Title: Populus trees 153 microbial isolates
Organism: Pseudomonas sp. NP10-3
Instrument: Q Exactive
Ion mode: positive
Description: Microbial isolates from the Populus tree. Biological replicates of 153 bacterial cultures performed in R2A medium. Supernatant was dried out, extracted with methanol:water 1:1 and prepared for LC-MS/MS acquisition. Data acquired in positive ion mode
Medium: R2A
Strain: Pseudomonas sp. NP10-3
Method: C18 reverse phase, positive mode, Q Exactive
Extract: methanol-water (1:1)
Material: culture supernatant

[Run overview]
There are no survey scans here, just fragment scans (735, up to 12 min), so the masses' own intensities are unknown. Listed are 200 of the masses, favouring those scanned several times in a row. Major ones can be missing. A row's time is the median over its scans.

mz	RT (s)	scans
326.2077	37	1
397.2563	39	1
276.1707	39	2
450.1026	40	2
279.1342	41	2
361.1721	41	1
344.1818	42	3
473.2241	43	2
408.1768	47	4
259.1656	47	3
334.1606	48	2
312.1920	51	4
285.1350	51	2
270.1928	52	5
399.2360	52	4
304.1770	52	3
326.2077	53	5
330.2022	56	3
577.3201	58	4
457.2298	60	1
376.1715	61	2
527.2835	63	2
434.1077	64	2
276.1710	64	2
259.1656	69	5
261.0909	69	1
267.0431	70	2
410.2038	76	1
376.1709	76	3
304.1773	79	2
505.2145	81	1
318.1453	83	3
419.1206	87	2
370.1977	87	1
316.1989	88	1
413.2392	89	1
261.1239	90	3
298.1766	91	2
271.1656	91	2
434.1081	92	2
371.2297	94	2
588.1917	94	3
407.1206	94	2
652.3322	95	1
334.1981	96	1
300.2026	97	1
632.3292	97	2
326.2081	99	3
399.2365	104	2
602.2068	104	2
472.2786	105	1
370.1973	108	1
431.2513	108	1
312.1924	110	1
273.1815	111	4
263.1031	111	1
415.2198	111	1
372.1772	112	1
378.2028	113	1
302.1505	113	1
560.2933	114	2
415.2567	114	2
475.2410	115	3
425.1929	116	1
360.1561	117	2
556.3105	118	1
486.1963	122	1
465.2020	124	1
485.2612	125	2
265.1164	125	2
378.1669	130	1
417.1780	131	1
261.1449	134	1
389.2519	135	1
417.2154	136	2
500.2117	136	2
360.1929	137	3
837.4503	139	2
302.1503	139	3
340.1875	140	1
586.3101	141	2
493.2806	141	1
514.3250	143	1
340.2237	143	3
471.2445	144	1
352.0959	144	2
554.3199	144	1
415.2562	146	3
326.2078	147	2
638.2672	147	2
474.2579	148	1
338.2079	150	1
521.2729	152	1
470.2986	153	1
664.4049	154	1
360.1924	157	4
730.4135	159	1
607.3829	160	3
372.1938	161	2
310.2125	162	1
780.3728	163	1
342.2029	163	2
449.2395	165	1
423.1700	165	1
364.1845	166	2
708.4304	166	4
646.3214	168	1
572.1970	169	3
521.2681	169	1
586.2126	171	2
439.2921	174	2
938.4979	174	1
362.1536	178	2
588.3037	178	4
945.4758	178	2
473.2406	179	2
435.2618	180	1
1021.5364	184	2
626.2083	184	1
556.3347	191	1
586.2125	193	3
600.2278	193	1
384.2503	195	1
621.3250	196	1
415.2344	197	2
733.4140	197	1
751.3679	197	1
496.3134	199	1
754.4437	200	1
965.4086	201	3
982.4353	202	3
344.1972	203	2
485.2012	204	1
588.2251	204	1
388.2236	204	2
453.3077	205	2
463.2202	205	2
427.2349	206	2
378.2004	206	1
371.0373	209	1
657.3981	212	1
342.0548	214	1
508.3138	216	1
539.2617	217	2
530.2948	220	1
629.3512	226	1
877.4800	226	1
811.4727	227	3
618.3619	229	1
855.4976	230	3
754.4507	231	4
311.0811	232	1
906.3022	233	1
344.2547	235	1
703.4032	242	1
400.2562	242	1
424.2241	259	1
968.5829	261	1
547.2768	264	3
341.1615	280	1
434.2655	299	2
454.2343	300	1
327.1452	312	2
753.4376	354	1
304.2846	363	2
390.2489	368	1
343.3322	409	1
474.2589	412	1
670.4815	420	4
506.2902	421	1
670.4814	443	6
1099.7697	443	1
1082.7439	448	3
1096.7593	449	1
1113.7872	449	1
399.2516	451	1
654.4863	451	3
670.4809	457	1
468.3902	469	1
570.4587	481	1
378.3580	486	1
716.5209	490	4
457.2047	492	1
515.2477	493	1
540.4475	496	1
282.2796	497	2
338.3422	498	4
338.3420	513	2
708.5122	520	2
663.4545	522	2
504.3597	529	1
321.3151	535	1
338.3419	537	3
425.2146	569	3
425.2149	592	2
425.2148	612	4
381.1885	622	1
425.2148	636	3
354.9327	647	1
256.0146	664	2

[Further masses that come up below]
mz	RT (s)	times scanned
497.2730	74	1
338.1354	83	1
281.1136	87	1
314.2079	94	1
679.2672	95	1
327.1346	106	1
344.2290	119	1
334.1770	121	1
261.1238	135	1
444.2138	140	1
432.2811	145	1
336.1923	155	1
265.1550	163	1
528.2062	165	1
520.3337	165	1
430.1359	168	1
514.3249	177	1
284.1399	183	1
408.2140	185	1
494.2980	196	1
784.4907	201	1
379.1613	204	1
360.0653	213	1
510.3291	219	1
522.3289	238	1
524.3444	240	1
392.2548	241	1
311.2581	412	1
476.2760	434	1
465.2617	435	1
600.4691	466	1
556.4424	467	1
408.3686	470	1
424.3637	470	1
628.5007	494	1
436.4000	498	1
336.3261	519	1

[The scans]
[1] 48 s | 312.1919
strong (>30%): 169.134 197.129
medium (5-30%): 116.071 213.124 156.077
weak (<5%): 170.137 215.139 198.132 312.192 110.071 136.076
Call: Tentatively Pro-Val-Pro, CC(C)C(NC(=O)C1CCCN1)C(=O)N1CCCC1C(=O)O or a related isomer (C15H25N3O4, [M+H]+). Class: Carboxylic acids and derivatives.
Possible structures for C15H25N3O4 [M+H]+ (probability): Pro-Val-Pro, CC(C)C(NC(=O)C1CCCN1)C(=O)N1CCCC1C(=O)O, p=0.42; Val-pro-pro, CC(C)C(N)C(=O)N1CCCC1C(=O)N1CCCC1C(=O)O, p=0.11; not listed, p=0.47
Assigned peaks: 312.192: precursor; 215.139: C10H19N2O3+ (loss of C5H7NO); 213.124: C10H17N2O3+ (loss of C5H9NO); 197.129: C10H17N2O2+ (loss of C5H9NO2); 169.134: C9H17N2O+ (loss of C6H9NO3); 156.077: C6H10N3O2+ (loss of C9H16O2); 116.071: C5H10NO2+ (loss of C10H16N2O2)

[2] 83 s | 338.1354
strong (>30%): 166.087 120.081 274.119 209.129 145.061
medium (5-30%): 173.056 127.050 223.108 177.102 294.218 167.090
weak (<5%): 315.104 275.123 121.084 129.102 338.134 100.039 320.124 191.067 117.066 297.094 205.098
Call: Tentatively Asp-Gly-Phe, NC(CC(=O)O)C(=O)NCC(=O)NC(Cc1ccccc1)C(=O)O or a related isomer (C15H19N3O6, [M+H]+).
Assigned peaks: 338.134: precursor; 274.119: C14H16N3O3+ (loss of CH2O2 + H2O); 223.108: C11H15N2O3+ (loss of C4H5NO3); 209.129: C11H17N2O2+ (loss of C4H3NO4); 177.102: C10H13N2O+ (loss of C5H7NO5); 173.056: C6H9N2O4+ (loss of C9H11NO2); 166.087: C9H12NO2+ (loss of C6H8N2O4); 145.061: C5H9N2O3+ (loss of C10H11NO3); 127.050: C5H7N2O2+; 120.081: C8H10N+

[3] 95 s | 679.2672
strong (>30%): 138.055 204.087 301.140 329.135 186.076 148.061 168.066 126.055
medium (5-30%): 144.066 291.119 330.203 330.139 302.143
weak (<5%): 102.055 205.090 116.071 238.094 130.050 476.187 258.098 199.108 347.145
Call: C27H42N4O16, seen as [M+H]+. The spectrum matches (NAG)(anNAM)-Ae, CC(=O)NC1C(OC2C3COC(O3)C(NC(C)=O)C2OC(C)C(=O)NC(C)C(=O)NC(CCC(=O)O)C(=O)O)OC(CO)C(O)C1O (MSI level 2). Isomers are not excluded. Belongs to Organic acids and derivatives > Carboxylic acids and derivatives.
Assigned peaks: 329.135: C14H21N2O7+; 301.140: C13H21N2O6+; 291.119: C11H19N2O7+; 204.087: C8H14NO5+ HexNAc oxonium; 186.076: C8H12NO4+; 168.066: C8H10NO3+; 148.061: C5H10NO4+; 144.066: C6H10NO3+; 138.055: C7H8NO2+; 126.055: C6H8NO2+; 116.071: C5H10NO2+

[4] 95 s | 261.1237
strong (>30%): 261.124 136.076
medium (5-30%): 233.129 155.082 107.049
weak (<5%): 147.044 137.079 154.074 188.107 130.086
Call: C14H16N2O3, [M+H]+: cyclo(tyrosyl-prolyl) or an isomer (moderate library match). O=C1C(Cc2ccc(O)cc2)N=C(O)C2CCCN12.
Assigned peaks: 261.124: precursor; 233.129: C13H17N2O2+ (loss of CO); 188.107: C12H14NO+ (loss of C2H3NO2); 155.082: C7H11N2O2+ (loss of C7H6O); 147.044: C9H7O2+ (loss of C5H10N2O); 136.076: C8H10NO+ (loss of C6H7NO2); 107.049: C7H7O+ (loss of C7H10N2O2)

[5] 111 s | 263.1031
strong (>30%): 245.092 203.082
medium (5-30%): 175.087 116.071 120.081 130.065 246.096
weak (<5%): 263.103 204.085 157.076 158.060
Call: Tentatively O=C(O)CC1NC(=O)C(Cc2ccccc2)NC1=O or a related isomer (C13H14N2O4, [M+H]+). Class: Carboxylic acids and derivatives.
Assigned peaks: 263.103: precursor; 245.092: C13H13N2O3+ (loss of H2O); 203.082: C11H11N2O2+ (loss of C2H4O2); 175.087: C10H11N2O+ (loss of C3H4O3); 130.065: C9H8N+ (loss of C4H7NO4); 120.081: C8H10N+ (loss of C5H5NO4); 116.071: C5H10NO2+ (loss of C8H5NO2)

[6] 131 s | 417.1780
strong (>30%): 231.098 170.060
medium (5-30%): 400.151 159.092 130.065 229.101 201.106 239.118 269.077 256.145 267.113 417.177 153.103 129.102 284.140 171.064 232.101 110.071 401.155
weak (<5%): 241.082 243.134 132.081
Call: Tentatively NC(Cc1c[nH]c2ccccc12)C(=O)N1CCCC1C(=O)NC(CC(=O)O)C(=O)O or a related isomer (C20H24N4O6, [M+H]+).
Possible structures for C20H24N4O6 [M+H]+ (probability): NC(Cc1c[nH]c2ccccc12)C(=O)N1CCCC1C(=O)NC(CC(=O)O)C(=O)O, p=0.37; not listed, p=0.63
Assigned peaks: 417.177: precursor; 400.151: C20H22N3O6+ (loss of NH3); 284.140: C16H18N3O2+ (loss of C4H7NO4); 269.077: C11H13N2O6+ (loss of C9H12N2); 267.113: C16H15N2O2+ (loss of C4H10N2O4); 256.145: C15H18N3O+ (loss of C5H7NO5); 241.082: C10H13N2O5+ (loss of C10H12N2O); 239.118: C15H15N2O+ (loss of C5H10N2O5); 231.098: C9H15N2O5+ (loss of C11H10N2O); 229.101: C18H13+; 170.060: C11H8NO+; 159.092: C10H11N2+; 153.103: C8H13N2O+; 130.065: C9H8N+; 129.102: C6H13N2O+; 110.071: C5H8N3+

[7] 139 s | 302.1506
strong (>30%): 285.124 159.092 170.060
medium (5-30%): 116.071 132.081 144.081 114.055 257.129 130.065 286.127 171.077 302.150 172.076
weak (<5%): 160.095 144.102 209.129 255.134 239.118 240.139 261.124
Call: Level 3: C16H19N3O3 | [M+H]+ | trp-pro or isomer | NC(Cc1c[nH]c2ccccc12)C(=O)N1CCCC1C(=O)O.
Assigned peaks: 302.150: precursor; 285.124: C16H17N2O3+ (loss of NH3); 257.129: C15H17N2O2+ (loss of CH3NO); 170.060: C11H8NO+ (loss of C5H12N2O2); 159.092: C10H11N2+ (loss of C6H9NO3); 144.081: C10H10N+ (loss of C6H10N2O3); 132.081: C9H10N+ (loss of C7H10N2O3)

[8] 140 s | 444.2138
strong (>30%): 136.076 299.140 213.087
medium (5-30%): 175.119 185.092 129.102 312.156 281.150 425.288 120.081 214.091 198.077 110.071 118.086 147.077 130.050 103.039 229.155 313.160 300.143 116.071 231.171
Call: Tentatively Tyr-Tyr-Val, CC(C)C(NC(=O)C(Cc1ccc(O)cc1)NC(=O)C(N)Cc1ccc(O)cc1)C(=O)O or a related isomer (C23H29N3O6, [M+H]+).
Assigned peaks: 312.156: C14H22N3O5+ (loss of C9H8O); 299.140: C17H19N2O3+ (loss of C6H11NO3); 281.150: C14H21N2O4+ (loss of C9H9NO2); 231.171: C11H23N2O3+; 229.155: C11H21N2O3+; 213.087: C9H13N2O4+; 198.077: C9H12NO4+; 185.092: C8H13N2O3+; 147.077: C5H11N2O3+; 136.076: C8H10NO+; 130.050: C5H8NO3+; 129.102: C6H13N2O+; 120.081: C8H10N+; 118.086: C5H12NO2+; 116.071: C5H10NO2+; 110.071: C5H8N3+; 103.039: C4H7O3+

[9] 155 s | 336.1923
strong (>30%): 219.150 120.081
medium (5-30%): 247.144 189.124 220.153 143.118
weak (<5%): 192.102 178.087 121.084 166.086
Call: Tentatively Phe-Val-Ala, CC(NC(=O)C(NC(=O)C(N)Cc1ccccc1)C(C)C)C(=O)O or a related isomer (C17H25N3O4, [M+H]+).
Possible structures for C17H25N3O4 [M+H]+ (probability): Phe-Val-Ala, CC(NC(=O)C(NC(=O)C(N)Cc1ccccc1)C(C)C)C(=O)O, p=0.21; not listed, p=0.79
Assigned peaks: 247.144: C14H19N2O2+ (loss of C3H7NO2); 219.150: C13H19N2O+ (loss of C4H7NO3); 192.102: C11H14NO2+ (loss of C6H12N2O2); 189.124: C8H17N2O3+ (loss of C9H9NO); 143.118: C7H15N2O+ (loss of C10H11NO3); 120.081: C8H10N+

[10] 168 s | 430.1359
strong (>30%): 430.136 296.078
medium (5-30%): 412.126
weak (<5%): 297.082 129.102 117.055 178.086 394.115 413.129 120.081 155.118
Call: [M+H]+ of C19H19N5O7; best candidate, uncertain: O=c1[nH]c(=O)c2nc(-c3c[nH]c4ccccc34)c(=O)n(CC(O)C(O)C(O)CO)c2[nH]1. Class: Pteridines and derivatives.
Possible structures for C19H19N5O7 [M+H]+ (probability): O=c1[nH]c(=O)c2nc(-c3c[nH]c4ccccc34)c(=O)n(CC(O)C(O)C(O)CO)c2[nH]1, p=0.62; not listed, p=0.38
Assigned peaks: 430.136: precursor; 412.126: C19H18N5O6+ (loss of H2O); 296.078: C14H10N5O3+ (loss of C5H10O4)

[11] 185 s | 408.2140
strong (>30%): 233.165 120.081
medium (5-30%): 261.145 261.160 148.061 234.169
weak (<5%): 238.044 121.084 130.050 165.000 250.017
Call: Tentatively Phe-Leu-Glu, CC(C)CC(NC(=O)C(N)Cc1ccccc1)C(=O)NC(CCC(=O)O)C(=O)O or a related isomer (C20H29N3O6, [M+H]+). Class: Polypeptides.
Possible structures for C20H29N3O6 [M+H]+ (probability): Phe-Leu-Glu, CC(C)CC(NC(=O)C(N)Cc1ccccc1)C(=O)NC(CCC(=O)O)C(=O)O, p=0.15; Phe-Ile-Glu, CCC(C)C(NC(=O)C(N)Cc1ccccc1)C(=O)NC(CCC(=O)O)C(=O)O, p=0.11; Ile-Phe-Glu, CCC(C)C(N)C(=O)NC(Cc1ccccc1)C(=O)NC(CCC(=O)O)C(=O)O, p=0.03; not listed, p=0.71
Assigned peaks: 261.160: C15H21N2O2+ (loss of C5H9NO4); 261.145: C11H21N2O5+ (loss of C9H9NO); 233.165: C14H21N2O+ (loss of C6H9NO5); 148.061: C5H10NO4+; 120.081: C8H10N+

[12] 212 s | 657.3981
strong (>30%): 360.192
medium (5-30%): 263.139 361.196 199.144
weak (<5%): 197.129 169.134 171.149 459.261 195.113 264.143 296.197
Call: [M+H]+ of C34H52N6O7; probably CC(C)C(N)C(=O)NC(C(=O)NC(C(=O)N1CCCC1C(=O)N1CCCC1C(=O)NC(Cc1ccccc1)C(=O)O)C(C)C)C(C)C or a near isomer. Class: Polypeptides.
Assigned peaks: 360.192: C19H26N3O4+; 263.139: C14H19N2O3+; 199.144: C10H19N2O2+; 197.129: C10H17N2O2+

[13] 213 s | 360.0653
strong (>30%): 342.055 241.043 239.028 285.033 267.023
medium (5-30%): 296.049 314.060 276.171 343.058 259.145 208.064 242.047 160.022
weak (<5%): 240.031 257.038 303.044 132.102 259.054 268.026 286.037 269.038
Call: Likely Indolokine A8, O=C(O)CNC(=O)C1=NC(C(=O)O)=C(c2c[nH]c3ccccc23)SC1 (C16H13N3O5S, [M+H]+). Class: Carboxylic acids and derivatives.
Possible structures for C16H13N3O5S [M+H]+ (probability): Indolokine A8, O=C(O)CNC(=O)C1=NC(C(=O)O)=C(c2c[nH]c3ccccc23)SC1, p=0.74; not listed, p=0.26
Assigned peaks: 342.055: C16H12N3O4S+ (loss of H2O); 314.060: C15H12N3O3S+ (loss of CH2O2); 296.049: C15H10N3O2S+ (loss of CH2O2 + H2O); 285.033: C14H9N2O3S+ (loss of C2H5NO2); 241.043: C13H9N2OS+ (loss of C3H5NO4); 239.028: C13H7N2OS+ (loss of C3H7NO4); 160.022: C9H6NS+

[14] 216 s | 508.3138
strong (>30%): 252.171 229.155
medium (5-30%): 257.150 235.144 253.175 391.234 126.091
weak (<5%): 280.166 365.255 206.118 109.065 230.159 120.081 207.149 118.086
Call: Tentatively Syringolin C, CCC(C)C(NC(=O)NC(C(=O)O)C(C)C)C(=O)NC1C=CCCNC(=O)C=CC(C(C)C)NC1=O or a related isomer (C25H41N5O6, [M+H]+). Class: Carboxylic acids and derivatives.
Assigned peaks: 391.234: C20H31N4O4+ (loss of C5H11NO2); 280.166: C14H22N3O3+; 257.150: C12H21N2O4+; 252.171: C13H22N3O2+; 235.144: C13H19N2O2+; 229.155: C11H21N2O3+; 126.091: C7H12NO+

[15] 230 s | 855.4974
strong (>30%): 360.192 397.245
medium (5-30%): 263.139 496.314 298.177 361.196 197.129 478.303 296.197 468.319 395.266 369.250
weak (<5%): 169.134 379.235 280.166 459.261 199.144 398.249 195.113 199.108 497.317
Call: Tentatively CC(C)C(NC(=O)C(NC(=O)C1CCCN1C(=O)C(N)C(C)O)C(C)C)C(=O)NC(C(=O)N1CCCC1C(=O)N1CCCC1C(=O)NC(Cc1ccccc1)C(=O)O)C(C)C or a related isomer (C43H66N8O10, [M+H]+).
Assigned peaks: 298.177: C14H24N3O4+; 296.197: C15H26N3O3+; 280.166: C14H22N3O3+; 263.139: C14H19N2O3+; 197.129: C10H17N2O2+; 169.134: C9H17N2O+

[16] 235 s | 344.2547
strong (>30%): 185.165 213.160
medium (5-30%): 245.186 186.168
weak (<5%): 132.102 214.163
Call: Tentatively Ile-Val-Leu, CCC(C)C(N)C(=O)NC(C(=O)NC(CC(C)C)C(=O)O)C(C)C or a related isomer (C17H33N3O4, [M+H]+). Class: Polypeptides.
Assigned peaks: 245.186: C12H25N2O3+ (loss of C5H9NO); 213.160: C11H21N2O2+ (loss of C6H13NO2); 185.165: C10H21N2O+ (loss of C7H13NO3); 132.102: C6H14NO2+

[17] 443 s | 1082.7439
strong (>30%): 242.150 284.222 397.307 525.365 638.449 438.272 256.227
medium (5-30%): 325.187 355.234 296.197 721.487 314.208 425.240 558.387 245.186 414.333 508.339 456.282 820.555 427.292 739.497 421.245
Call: Tentatively Syringafactin A, CCCCCCCC(O)CC(=O)NC(CC(C)C)C(=O)NC(CC(C)C)C(=O)NC(CCC(N)=O)C(=O)NC(CC(C)C)C(=O)NC(C(=O)NC(C(=O)NC(CC(C)C)C(=O)NC(CC(C)C)C(=O)O)C(C)C)C(C)O or a related isomer (C54H99N9O13, [M+H]+).
Assigned peaks: 314.208: C15H28N3O4+; 296.197: C15H26N3O3+; 284.222: C16H30NO3+; 256.227: C15H30NO2+; 245.186: C12H25N2O3+; 242.150: C11H20N3O3+

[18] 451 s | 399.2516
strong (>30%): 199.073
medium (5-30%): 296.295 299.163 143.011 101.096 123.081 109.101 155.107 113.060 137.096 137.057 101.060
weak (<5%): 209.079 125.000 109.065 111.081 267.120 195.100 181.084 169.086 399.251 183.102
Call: Likely Tri(butoxyethyl)phosphate, CCCCOCCOP(=O)(OCCOCCCC)OCCOCCCC (C18H39O7P, [M+H]+).
Possible structures for C18H39O7P [M+H]+ (probability): Tri(butoxyethyl)phosphate, CCCCOCCOP(=O)(OCCOCCCC)OCCOCCCC, p=0.89; not listed, p=0.11
Assigned peaks: 399.251: precursor; 299.163: C12H28O6P+ (loss of C6H12O); 199.073: C6H16O5P+; 155.107: C9H15O2+; 143.011: C2H8O5P+; 137.096: C9H13O+; 125.000: C2H6O4P+; 123.081: C8H11O+; 113.060: C6H9O2+; 111.081: C7H11O+; 109.101: C8H13+; 109.065: C7H9O+; 101.096: C6H13O+; 101.060: C5H9O2+

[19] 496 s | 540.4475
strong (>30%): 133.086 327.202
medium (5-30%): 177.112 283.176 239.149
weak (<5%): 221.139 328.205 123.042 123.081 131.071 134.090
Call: Tentatively CCCCCCCCCCCCCCOCCOCCOCCOCCOCCOCCOCCO or a related isomer (C28H58O8, [M+NH4]+). Class: Organooxygen compounds.
Assigned peaks: 327.202: C14H31O8+; 283.176: C12H27O7+; 239.149: C10H23O6+

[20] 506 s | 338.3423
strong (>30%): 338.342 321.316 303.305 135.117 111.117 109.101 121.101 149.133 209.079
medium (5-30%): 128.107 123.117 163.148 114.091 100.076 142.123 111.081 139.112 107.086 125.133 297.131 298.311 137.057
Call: Tentative: FA 22:1 amide (C22H43NO, [M+H]+).
Assigned peaks: 338.342: precursor; 321.316: C22H41O+ (loss of NH3); 303.305: C22H39+ (loss of H2O + NH3); 163.148: C12H19+; 149.133: C11H17+; 142.123: C8H16NO+ (loss of C14H28); 139.112: C9H15O+ (loss of C13H29N); 135.117: C10H15+; 128.107: C7H14NO+; 125.133: C9H17+; 123.117: C9H15+; 121.101: C9H13+; 114.091: C6H12NO+; 111.117: C8H15+; 109.101: C8H13+

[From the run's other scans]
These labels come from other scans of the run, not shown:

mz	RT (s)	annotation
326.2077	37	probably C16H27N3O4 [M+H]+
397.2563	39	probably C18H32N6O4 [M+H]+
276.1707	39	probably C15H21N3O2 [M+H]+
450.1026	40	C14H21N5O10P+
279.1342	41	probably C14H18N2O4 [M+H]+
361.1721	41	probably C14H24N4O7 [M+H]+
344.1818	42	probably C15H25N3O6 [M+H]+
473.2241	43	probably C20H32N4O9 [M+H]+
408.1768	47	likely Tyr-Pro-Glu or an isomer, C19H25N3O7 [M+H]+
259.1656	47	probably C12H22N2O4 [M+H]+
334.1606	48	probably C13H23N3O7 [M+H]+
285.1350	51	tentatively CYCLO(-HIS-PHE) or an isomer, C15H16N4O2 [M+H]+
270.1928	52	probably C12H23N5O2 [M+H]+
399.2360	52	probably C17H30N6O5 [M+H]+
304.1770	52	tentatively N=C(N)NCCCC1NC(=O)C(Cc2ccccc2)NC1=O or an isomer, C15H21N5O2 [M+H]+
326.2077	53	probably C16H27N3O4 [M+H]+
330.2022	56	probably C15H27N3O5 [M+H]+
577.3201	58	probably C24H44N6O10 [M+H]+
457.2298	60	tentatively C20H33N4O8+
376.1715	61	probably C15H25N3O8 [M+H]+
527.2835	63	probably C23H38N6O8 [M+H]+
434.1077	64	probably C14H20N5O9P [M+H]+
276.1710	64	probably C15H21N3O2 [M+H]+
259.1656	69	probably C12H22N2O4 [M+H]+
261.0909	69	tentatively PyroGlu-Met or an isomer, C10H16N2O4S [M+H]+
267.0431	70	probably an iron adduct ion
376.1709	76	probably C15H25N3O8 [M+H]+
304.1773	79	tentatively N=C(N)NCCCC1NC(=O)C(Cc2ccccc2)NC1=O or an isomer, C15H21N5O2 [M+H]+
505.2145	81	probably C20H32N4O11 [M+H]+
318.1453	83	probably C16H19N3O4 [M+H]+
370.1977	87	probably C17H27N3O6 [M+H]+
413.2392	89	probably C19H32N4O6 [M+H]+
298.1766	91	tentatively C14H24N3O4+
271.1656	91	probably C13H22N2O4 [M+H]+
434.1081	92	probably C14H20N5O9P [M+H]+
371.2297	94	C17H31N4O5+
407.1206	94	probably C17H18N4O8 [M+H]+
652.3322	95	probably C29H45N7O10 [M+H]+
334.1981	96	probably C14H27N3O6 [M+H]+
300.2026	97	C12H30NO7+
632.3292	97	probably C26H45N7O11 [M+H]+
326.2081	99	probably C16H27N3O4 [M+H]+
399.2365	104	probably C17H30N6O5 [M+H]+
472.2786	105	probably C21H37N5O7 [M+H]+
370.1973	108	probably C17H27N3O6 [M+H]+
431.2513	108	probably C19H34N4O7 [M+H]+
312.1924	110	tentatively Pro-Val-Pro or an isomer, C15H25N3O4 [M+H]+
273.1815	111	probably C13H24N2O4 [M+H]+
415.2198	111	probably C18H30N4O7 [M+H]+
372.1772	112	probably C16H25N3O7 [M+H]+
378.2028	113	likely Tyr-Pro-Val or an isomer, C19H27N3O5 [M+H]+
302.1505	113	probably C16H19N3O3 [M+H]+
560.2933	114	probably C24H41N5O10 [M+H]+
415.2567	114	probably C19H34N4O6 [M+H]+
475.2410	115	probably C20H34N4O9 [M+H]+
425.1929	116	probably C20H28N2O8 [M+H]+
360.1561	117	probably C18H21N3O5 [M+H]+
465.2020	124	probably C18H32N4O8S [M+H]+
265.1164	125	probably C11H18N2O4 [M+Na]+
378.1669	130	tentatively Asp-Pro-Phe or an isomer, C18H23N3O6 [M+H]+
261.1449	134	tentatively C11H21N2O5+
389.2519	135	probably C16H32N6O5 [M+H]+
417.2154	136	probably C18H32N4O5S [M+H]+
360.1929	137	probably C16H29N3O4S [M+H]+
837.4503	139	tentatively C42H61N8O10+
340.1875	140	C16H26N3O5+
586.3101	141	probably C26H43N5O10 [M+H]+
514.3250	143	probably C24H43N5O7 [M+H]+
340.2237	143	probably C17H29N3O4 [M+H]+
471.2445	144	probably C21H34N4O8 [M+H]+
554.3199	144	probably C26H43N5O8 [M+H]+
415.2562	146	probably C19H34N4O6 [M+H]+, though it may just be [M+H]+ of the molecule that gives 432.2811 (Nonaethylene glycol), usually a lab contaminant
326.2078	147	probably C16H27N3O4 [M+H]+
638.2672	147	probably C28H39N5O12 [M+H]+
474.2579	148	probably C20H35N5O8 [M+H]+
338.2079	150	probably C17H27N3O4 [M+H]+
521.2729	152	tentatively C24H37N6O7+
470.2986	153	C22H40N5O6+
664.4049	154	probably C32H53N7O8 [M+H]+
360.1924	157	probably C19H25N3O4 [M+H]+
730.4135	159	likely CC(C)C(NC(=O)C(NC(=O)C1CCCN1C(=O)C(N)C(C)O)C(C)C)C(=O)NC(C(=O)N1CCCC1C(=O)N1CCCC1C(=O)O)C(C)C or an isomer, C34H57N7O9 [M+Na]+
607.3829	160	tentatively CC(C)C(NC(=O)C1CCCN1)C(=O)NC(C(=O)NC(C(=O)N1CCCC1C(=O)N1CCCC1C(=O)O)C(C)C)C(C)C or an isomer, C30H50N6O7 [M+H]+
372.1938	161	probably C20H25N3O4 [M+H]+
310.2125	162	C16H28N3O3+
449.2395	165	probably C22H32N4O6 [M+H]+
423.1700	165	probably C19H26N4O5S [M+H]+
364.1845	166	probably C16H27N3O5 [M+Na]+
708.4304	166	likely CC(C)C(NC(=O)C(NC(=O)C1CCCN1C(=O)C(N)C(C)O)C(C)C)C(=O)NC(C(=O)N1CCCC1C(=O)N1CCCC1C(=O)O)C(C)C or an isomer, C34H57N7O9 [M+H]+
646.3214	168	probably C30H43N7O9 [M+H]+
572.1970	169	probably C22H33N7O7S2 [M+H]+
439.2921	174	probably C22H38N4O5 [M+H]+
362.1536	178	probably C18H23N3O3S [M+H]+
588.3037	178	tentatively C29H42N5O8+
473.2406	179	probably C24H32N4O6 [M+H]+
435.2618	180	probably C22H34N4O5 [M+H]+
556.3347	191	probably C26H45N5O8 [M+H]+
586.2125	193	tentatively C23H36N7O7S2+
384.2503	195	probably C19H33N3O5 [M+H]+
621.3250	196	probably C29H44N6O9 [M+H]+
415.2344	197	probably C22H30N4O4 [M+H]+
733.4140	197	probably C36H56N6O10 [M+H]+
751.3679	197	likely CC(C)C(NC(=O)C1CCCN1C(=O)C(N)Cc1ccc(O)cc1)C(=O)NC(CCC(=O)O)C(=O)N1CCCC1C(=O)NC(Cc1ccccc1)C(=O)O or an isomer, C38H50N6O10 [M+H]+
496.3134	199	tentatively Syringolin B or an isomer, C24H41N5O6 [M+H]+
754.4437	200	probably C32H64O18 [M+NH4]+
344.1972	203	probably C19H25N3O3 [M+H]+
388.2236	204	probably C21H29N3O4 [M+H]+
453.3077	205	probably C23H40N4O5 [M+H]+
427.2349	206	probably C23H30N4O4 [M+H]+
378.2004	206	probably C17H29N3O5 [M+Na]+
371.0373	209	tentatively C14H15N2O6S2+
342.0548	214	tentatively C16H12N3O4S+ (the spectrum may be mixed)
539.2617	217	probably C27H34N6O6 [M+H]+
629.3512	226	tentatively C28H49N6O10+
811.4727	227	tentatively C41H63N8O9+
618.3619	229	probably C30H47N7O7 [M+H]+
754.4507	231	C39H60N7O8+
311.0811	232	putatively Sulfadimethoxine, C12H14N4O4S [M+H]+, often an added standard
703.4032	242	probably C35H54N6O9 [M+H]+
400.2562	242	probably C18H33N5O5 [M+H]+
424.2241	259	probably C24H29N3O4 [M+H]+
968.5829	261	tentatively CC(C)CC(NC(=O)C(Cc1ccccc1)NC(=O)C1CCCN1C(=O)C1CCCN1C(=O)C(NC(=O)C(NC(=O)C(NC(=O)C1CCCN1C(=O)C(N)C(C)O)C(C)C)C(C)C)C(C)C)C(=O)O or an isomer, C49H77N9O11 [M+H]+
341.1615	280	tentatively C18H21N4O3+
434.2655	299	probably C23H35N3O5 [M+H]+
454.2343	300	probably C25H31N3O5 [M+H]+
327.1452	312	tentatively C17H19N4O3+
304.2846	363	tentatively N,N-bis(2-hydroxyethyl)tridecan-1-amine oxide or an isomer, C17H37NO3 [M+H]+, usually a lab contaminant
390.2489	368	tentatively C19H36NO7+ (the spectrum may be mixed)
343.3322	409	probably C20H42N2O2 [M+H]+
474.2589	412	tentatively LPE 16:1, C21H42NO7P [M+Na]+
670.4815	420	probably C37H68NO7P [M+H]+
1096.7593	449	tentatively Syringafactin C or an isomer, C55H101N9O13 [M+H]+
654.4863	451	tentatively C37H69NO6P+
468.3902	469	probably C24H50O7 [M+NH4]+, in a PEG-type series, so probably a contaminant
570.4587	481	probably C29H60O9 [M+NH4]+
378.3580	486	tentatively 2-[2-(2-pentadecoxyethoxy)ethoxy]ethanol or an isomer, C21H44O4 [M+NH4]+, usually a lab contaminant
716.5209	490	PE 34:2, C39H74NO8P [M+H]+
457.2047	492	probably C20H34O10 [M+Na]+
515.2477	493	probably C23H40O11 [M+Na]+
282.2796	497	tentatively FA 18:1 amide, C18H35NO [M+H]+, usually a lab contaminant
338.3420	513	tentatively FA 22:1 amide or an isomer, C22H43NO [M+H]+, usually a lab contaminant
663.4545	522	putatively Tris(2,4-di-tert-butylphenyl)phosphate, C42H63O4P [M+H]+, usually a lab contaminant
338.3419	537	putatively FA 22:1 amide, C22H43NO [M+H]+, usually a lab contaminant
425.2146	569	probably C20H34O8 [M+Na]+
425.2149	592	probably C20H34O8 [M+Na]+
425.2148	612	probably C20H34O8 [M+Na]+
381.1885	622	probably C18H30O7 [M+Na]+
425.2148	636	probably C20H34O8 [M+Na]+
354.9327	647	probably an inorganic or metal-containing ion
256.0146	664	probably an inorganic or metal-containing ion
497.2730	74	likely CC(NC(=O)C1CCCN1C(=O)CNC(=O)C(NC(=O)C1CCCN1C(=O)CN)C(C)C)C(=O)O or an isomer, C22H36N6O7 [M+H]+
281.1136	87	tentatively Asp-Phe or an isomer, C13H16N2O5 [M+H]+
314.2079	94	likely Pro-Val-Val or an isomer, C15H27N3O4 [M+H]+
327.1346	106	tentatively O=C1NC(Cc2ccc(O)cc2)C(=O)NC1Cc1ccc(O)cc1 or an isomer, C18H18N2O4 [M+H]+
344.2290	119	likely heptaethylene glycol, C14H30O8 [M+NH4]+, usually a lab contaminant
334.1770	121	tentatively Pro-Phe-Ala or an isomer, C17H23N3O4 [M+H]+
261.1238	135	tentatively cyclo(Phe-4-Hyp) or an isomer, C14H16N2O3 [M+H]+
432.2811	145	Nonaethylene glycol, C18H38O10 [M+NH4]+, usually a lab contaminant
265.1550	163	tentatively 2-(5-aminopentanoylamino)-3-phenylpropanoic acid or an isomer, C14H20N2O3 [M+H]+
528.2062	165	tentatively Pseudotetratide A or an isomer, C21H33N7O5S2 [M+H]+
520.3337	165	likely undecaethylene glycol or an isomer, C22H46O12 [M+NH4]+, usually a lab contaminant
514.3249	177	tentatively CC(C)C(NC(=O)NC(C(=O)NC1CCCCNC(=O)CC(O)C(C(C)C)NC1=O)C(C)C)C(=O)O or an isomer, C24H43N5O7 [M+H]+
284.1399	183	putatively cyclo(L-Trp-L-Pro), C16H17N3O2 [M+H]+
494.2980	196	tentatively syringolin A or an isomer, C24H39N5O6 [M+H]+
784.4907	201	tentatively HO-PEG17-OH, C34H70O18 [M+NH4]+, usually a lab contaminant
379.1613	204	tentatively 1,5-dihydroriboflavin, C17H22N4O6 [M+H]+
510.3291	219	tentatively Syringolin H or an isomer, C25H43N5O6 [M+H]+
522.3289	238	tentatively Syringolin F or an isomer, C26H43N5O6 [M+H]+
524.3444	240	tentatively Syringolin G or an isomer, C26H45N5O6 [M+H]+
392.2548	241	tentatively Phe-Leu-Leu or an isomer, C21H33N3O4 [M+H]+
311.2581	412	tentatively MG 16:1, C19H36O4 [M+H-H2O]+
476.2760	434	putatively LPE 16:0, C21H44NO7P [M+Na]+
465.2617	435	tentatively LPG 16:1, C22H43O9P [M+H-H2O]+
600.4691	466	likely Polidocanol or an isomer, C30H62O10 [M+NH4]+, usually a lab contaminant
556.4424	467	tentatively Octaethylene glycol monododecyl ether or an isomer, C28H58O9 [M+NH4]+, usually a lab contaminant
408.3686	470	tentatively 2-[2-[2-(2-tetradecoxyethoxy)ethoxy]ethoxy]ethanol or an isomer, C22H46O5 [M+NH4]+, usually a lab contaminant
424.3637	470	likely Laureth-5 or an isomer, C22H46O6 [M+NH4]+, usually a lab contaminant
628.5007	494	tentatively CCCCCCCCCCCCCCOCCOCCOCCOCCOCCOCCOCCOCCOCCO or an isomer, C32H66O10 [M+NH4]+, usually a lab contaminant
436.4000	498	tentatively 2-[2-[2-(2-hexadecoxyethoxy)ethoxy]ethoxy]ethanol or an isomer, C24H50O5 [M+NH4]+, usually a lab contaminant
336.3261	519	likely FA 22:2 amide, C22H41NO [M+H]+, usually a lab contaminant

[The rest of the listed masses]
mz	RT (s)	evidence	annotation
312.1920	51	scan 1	tentatively Pro-Val-Pro or an isomer, C15H25N3O4 [M+H]+
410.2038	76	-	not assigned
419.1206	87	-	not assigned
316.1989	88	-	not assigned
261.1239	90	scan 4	tentatively cyclo(tyrosyl-prolyl) or an isomer, C14H16N2O3 [M+H]+
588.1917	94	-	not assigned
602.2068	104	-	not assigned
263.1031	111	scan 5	tentatively O=C(O)CC1NC(=O)C(Cc2ccccc2)NC1=O or an isomer, C13H14N2O4 [M+H]+
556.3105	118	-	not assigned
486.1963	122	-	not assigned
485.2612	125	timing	probably [2M+H]+ of the molecule that gives 265.1164 (C11H18N2O4)
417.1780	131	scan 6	tentatively NC(Cc1c[nH]c2ccccc12)C(=O)N1CCCC1C(=O)NC(CC(=O)O)C(=O)O or an isomer, C20H24N4O6 [M+H]+
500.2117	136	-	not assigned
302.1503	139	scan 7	tentatively trp-pro or an isomer, C16H19N3O3 [M+H]+
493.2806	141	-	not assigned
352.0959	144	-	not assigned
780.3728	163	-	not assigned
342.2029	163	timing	probably [M+H]+ of the molecule that gives 364.1845 (C16H27N3O5)
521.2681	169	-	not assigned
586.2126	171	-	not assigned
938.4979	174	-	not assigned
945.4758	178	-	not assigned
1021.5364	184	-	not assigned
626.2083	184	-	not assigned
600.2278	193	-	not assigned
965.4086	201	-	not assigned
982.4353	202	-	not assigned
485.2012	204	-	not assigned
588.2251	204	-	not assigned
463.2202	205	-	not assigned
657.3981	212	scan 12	likely CC(C)C(N)C(=O)NC(C(=O)NC(C(=O)N1CCCC1C(=O)N1CCCC1C(=O)NC(Cc1ccccc1)C(=O)O)C(C)C)C(C)C or an isomer, C34H52N6O7 [M+H]+
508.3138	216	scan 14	tentatively Syringolin C or an isomer, C25H41N5O6 [M+H]+
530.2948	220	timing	probably [M+Na]+ of the molecule that gives 508.3138 (tentatively Syringolin C or an isomer)
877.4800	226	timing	probably [M+Na]+ of the molecule that gives 855.4976 (C43H66N8O10)
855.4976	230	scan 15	tentatively CC(C)C(NC(=O)C(NC(=O)C1CCCN1C(=O)C(N)C(C)O)C(C)C)C(=O)NC(C(=O)N1CCCC1C(=O)N1CCCC1C(=O)NC(Cc1ccccc1)C(=O)O)C(C)C or an isomer, C43H66N8O10 [M+H]+
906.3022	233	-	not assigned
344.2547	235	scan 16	tentatively Ile-Val-Leu or an isomer, C17H33N3O4 [M+H]+
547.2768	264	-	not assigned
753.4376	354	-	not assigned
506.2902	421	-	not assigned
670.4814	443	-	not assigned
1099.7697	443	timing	probably [M+NH4]+ of the molecule that gives 1082.7439 (tentatively Syringafactin A or an isomer)
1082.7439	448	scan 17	tentatively Syringafactin A or an isomer, C54H99N9O13 [M+H]+
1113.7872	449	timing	probably [M+NH4]+ of the molecule that gives 1096.7593 (tentatively Syringafactin C or an isomer)
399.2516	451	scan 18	likely Tri(butoxyethyl)phosphate, C18H39O7P [M+H]+, usually a lab contaminant
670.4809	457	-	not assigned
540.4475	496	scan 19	tentatively CCCCCCCCCCCCCCOCCOCCOCCOCCOCCOCCOCCO or an isomer, C28H58O8 [M+NH4]+, usually a lab contaminant
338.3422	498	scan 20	tentatively FA 22:1 amide or an isomer, C22H43NO [M+H]+, usually a lab contaminant
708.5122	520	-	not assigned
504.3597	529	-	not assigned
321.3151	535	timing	probably [M+H-NH3]+ of the molecule that gives 338.3419 (putatively FA 22:1 amide), usually a lab contaminant
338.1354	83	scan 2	tentatively Asp-Gly-Phe or an isomer, C15H19N3O6 [M+H]+
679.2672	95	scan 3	putatively (NAG)(anNAM)-Ae, C27H42N4O16 [M+H]+
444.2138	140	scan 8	tentatively Tyr-Tyr-Val or an isomer, C23H29N3O6 [M+H]+
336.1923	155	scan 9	tentatively Phe-Val-Ala or an isomer, C17H25N3O4 [M+H]+
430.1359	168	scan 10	tentatively O=c1[nH]c(=O)c2nc(-c3c[nH]c4ccccc34)c(=O)n(CC(O)C(O)C(O)CO)c2[nH]1, C19H19N5O7 [M+H]+
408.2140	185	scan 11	tentatively Phe-Leu-Glu or an isomer, C20H29N3O6 [M+H]+
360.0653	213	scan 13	likely Indolokine A8, C16H13N3O5S [M+H]+

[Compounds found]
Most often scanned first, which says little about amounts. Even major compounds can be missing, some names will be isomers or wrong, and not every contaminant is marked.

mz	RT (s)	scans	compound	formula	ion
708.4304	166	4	likely CC(C)C(NC(=O)C(NC(=O)C1CCCN1C(=O)C(N)C(C)O)C(C)C)C(=O)NC(C(=O)N1CCCC1C(=O)N1CCCC1C(=O)O)C(C)C or an isomer	C34H57N7O9	[M+H]+
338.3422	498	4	tentatively FA 22:1 amide or an isomer, usually a lab contaminant	C22H43NO	[M+H]+
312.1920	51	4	tentatively Pro-Val-Pro or an isomer	C15H25N3O4	[M+H]+
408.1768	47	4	likely Tyr-Pro-Glu or an isomer	C19H25N3O7	[M+H]+
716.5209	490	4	PE 34:2	C39H74NO8P	[M+H]+
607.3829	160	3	tentatively CC(C)C(NC(=O)C1CCCN1)C(=O)NC(C(=O)NC(C(=O)N1CCCC1C(=O)N1CCCC1C(=O)O)C(C)C)C(C)C or an isomer	C30H50N6O7	[M+H]+
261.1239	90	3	tentatively cyclo(tyrosyl-prolyl) or an isomer	C14H16N2O3	[M+H]+
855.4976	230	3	tentatively CC(C)C(NC(=O)C(NC(=O)C1CCCN1C(=O)C(N)C(C)O)C(C)C)C(=O)NC(C(=O)N1CCCC1C(=O)N1CCCC1C(=O)NC(Cc1ccccc1)C(=O)O)C(C)C or an isomer	C43H66N8O10	[M+H]+
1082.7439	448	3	tentatively Syringafactin A or an isomer	C54H99N9O13	[M+H]+
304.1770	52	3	tentatively N=C(N)NCCCC1NC(=O)C(Cc2ccccc2)NC1=O or an isomer	C15H21N5O2	[M+H]+
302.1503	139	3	tentatively trp-pro or an isomer	C16H19N3O3	[M+H]+
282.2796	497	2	tentatively FA 18:1 amide, usually a lab contaminant	C18H35NO	[M+H]+
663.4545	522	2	putatively Tris(2,4-di-tert-butylphenyl)phosphate, usually a lab contaminant	C42H63O4P	[M+H]+
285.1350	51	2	tentatively CYCLO(-HIS-PHE) or an isomer	C15H16N4O2	[M+H]+
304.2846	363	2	tentatively N,N-bis(2-hydroxyethyl)tridecan-1-amine oxide or an isomer, usually a lab contaminant	C17H37NO3	[M+H]+
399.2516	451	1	likely Tri(butoxyethyl)phosphate, usually a lab contaminant	C18H39O7P	[M+H]+
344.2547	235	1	tentatively Ile-Val-Leu or an isomer	C17H33N3O4	[M+H]+
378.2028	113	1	likely Tyr-Pro-Val or an isomer	C19H27N3O5	[M+H]+
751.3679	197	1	likely CC(C)C(NC(=O)C1CCCN1C(=O)C(N)Cc1ccc(O)cc1)C(=O)NC(CCC(=O)O)C(=O)N1CCCC1C(=O)NC(Cc1ccccc1)C(=O)O or an isomer	C38H50N6O10	[M+H]+
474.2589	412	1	tentatively LPE 16:1	C21H42NO7P	[M+Na]+
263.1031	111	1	tentatively O=C(O)CC1NC(=O)C(Cc2ccccc2)NC1=O or an isomer	C13H14N2O4	[M+H]+
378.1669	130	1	tentatively Asp-Pro-Phe or an isomer	C18H23N3O6	[M+H]+
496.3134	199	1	tentatively Syringolin B or an isomer	C24H41N5O6	[M+H]+
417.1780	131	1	tentatively NC(Cc1c[nH]c2ccccc12)C(=O)N1CCCC1C(=O)NC(CC(=O)O)C(=O)O or an isomer	C20H24N4O6	[M+H]+
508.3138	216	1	tentatively Syringolin C or an isomer	C25H41N5O6	[M+H]+
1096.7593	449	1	tentatively Syringafactin C or an isomer	C55H101N9O13	[M+H]+
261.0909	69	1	tentatively PyroGlu-Met or an isomer	C10H16N2O4S	[M+H]+
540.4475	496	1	tentatively CCCCCCCCCCCCCCOCCOCCOCCOCCOCCOCCOCCO or an isomer, usually a lab contaminant	C28H58O8	[M+NH4]+
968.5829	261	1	tentatively CC(C)CC(NC(=O)C(Cc1ccccc1)NC(=O)C1CCCN1C(=O)C1CCCN1C(=O)C(NC(=O)C(NC(=O)C(NC(=O)C1CCCN1C(=O)C(N)C(C)O)C(C)C)C(C)C)C(C)C)C(=O)O or an isomer	C49H77N9O11	[M+H]+
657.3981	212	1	likely CC(C)C(N)C(=O)NC(C(=O)NC(C(=O)N1CCCC1C(=O)N1CCCC1C(=O)NC(Cc1ccccc1)C(=O)O)C(C)C)C(C)C or an isomer	C34H52N6O7	[M+H]+
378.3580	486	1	tentatively 2-[2-(2-pentadecoxyethoxy)ethoxy]ethanol or an isomer, usually a lab contaminant	C21H44O4	[M+NH4]+
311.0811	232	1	putatively Sulfadimethoxine, often an added standard	C12H14N4O4S	[M+H]+
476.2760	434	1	putatively LPE 16:0	C21H44NO7P	[M+Na]+
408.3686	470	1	tentatively 2-[2-[2-(2-tetradecoxyethoxy)ethoxy]ethoxy]ethanol or an isomer, usually a lab contaminant	C22H46O5	[M+NH4]+
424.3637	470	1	likely Laureth-5 or an isomer, usually a lab contaminant	C22H46O6	[M+NH4]+
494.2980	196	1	tentatively syringolin A or an isomer	C24H39N5O6	[M+H]+
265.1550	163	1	tentatively 2-(5-aminopentanoylamino)-3-phenylpropanoic acid or an isomer	C14H20N2O3	[M+H]+
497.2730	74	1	likely CC(NC(=O)C1CCCN1C(=O)CNC(=O)C(NC(=O)C1CCCN1C(=O)CN)C(C)C)C(=O)O or an isomer	C22H36N6O7	[M+H]+
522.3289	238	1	tentatively Syringolin F or an isomer	C26H43N5O6	[M+H]+
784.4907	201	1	tentatively HO-PEG17-OH, usually a lab contaminant	C34H70O18	[M+NH4]+
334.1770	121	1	tentatively Pro-Phe-Ala or an isomer	C17H23N3O4	[M+H]+
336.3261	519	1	likely FA 22:2 amide, usually a lab contaminant	C22H41NO	[M+H]+
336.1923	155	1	tentatively Phe-Val-Ala or an isomer	C17H25N3O4	[M+H]+
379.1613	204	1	tentatively 1,5-dihydroriboflavin	C17H22N4O6	[M+H]+
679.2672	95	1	putatively (NAG)(anNAM)-Ae	C27H42N4O16	[M+H]+
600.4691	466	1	likely Polidocanol or an isomer, usually a lab contaminant	C30H62O10	[M+NH4]+
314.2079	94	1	likely Pro-Val-Val or an isomer	C15H27N3O4	[M+H]+
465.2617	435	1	tentatively LPG 16:1	C22H43O9P	[M+H-H2O]+
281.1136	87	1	tentatively Asp-Phe or an isomer	C13H16N2O5	[M+H]+
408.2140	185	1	tentatively Phe-Leu-Glu or an isomer	C20H29N3O6	[M+H]+
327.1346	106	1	tentatively O=C1NC(Cc2ccc(O)cc2)C(=O)NC1Cc1ccc(O)cc1 or an isomer	C18H18N2O4	[M+H]+
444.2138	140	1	tentatively Tyr-Tyr-Val or an isomer	C23H29N3O6	[M+H]+
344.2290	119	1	likely heptaethylene glycol, usually a lab contaminant	C14H30O8	[M+NH4]+
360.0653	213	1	likely Indolokine A8	C16H13N3O5S	[M+H]+
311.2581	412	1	tentatively MG 16:1	C19H36O4	[M+H-H2O]+
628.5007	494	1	tentatively CCCCCCCCCCCCCCOCCOCCOCCOCCOCCOCCOCCOCCOCCO or an isomer, usually a lab contaminant	C32H66O10	[M+NH4]+
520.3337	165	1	likely undecaethylene glycol or an isomer, usually a lab contaminant	C22H46O12	[M+NH4]+
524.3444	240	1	tentatively Syringolin G or an isomer	C26H45N5O6	[M+H]+
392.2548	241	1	tentatively Phe-Leu-Leu or an isomer	C21H33N3O4	[M+H]+
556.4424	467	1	tentatively Octaethylene glycol monododecyl ether or an isomer, usually a lab contaminant	C28H58O9	[M+NH4]+
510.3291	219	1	tentatively Syringolin H or an isomer	C25H43N5O6	[M+H]+
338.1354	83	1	tentatively Asp-Gly-Phe or an isomer	C15H19N3O6	[M+H]+
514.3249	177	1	tentatively CC(C)C(NC(=O)NC(C(=O)NC1CCCCNC(=O)CC(O)C(C(C)C)NC1=O)C(C)C)C(=O)O or an isomer	C24H43N5O7	[M+H]+
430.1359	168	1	tentatively O=c1[nH]c(=O)c2nc(-c3c[nH]c4ccccc34)c(=O)n(CC(O)C(O)C(O)CO)c2[nH]1	C19H19N5O7	[M+H]+
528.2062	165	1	tentatively Pseudotetratide A or an isomer	C21H33N7O5S2	[M+H]+
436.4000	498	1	tentatively 2-[2-[2-(2-hexadecoxyethoxy)ethoxy]ethoxy]ethanol or an isomer, usually a lab contaminant	C24H50O5	[M+NH4]+
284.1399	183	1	putatively cyclo(L-Trp-L-Pro)	C16H17N3O2	[M+H]+
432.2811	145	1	Nonaethylene glycol, usually a lab contaminant	C18H38O10	[M+NH4]+
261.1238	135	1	tentatively cyclo(Phe-4-Hyp) or an isomer	C14H16N2O3	[M+H]+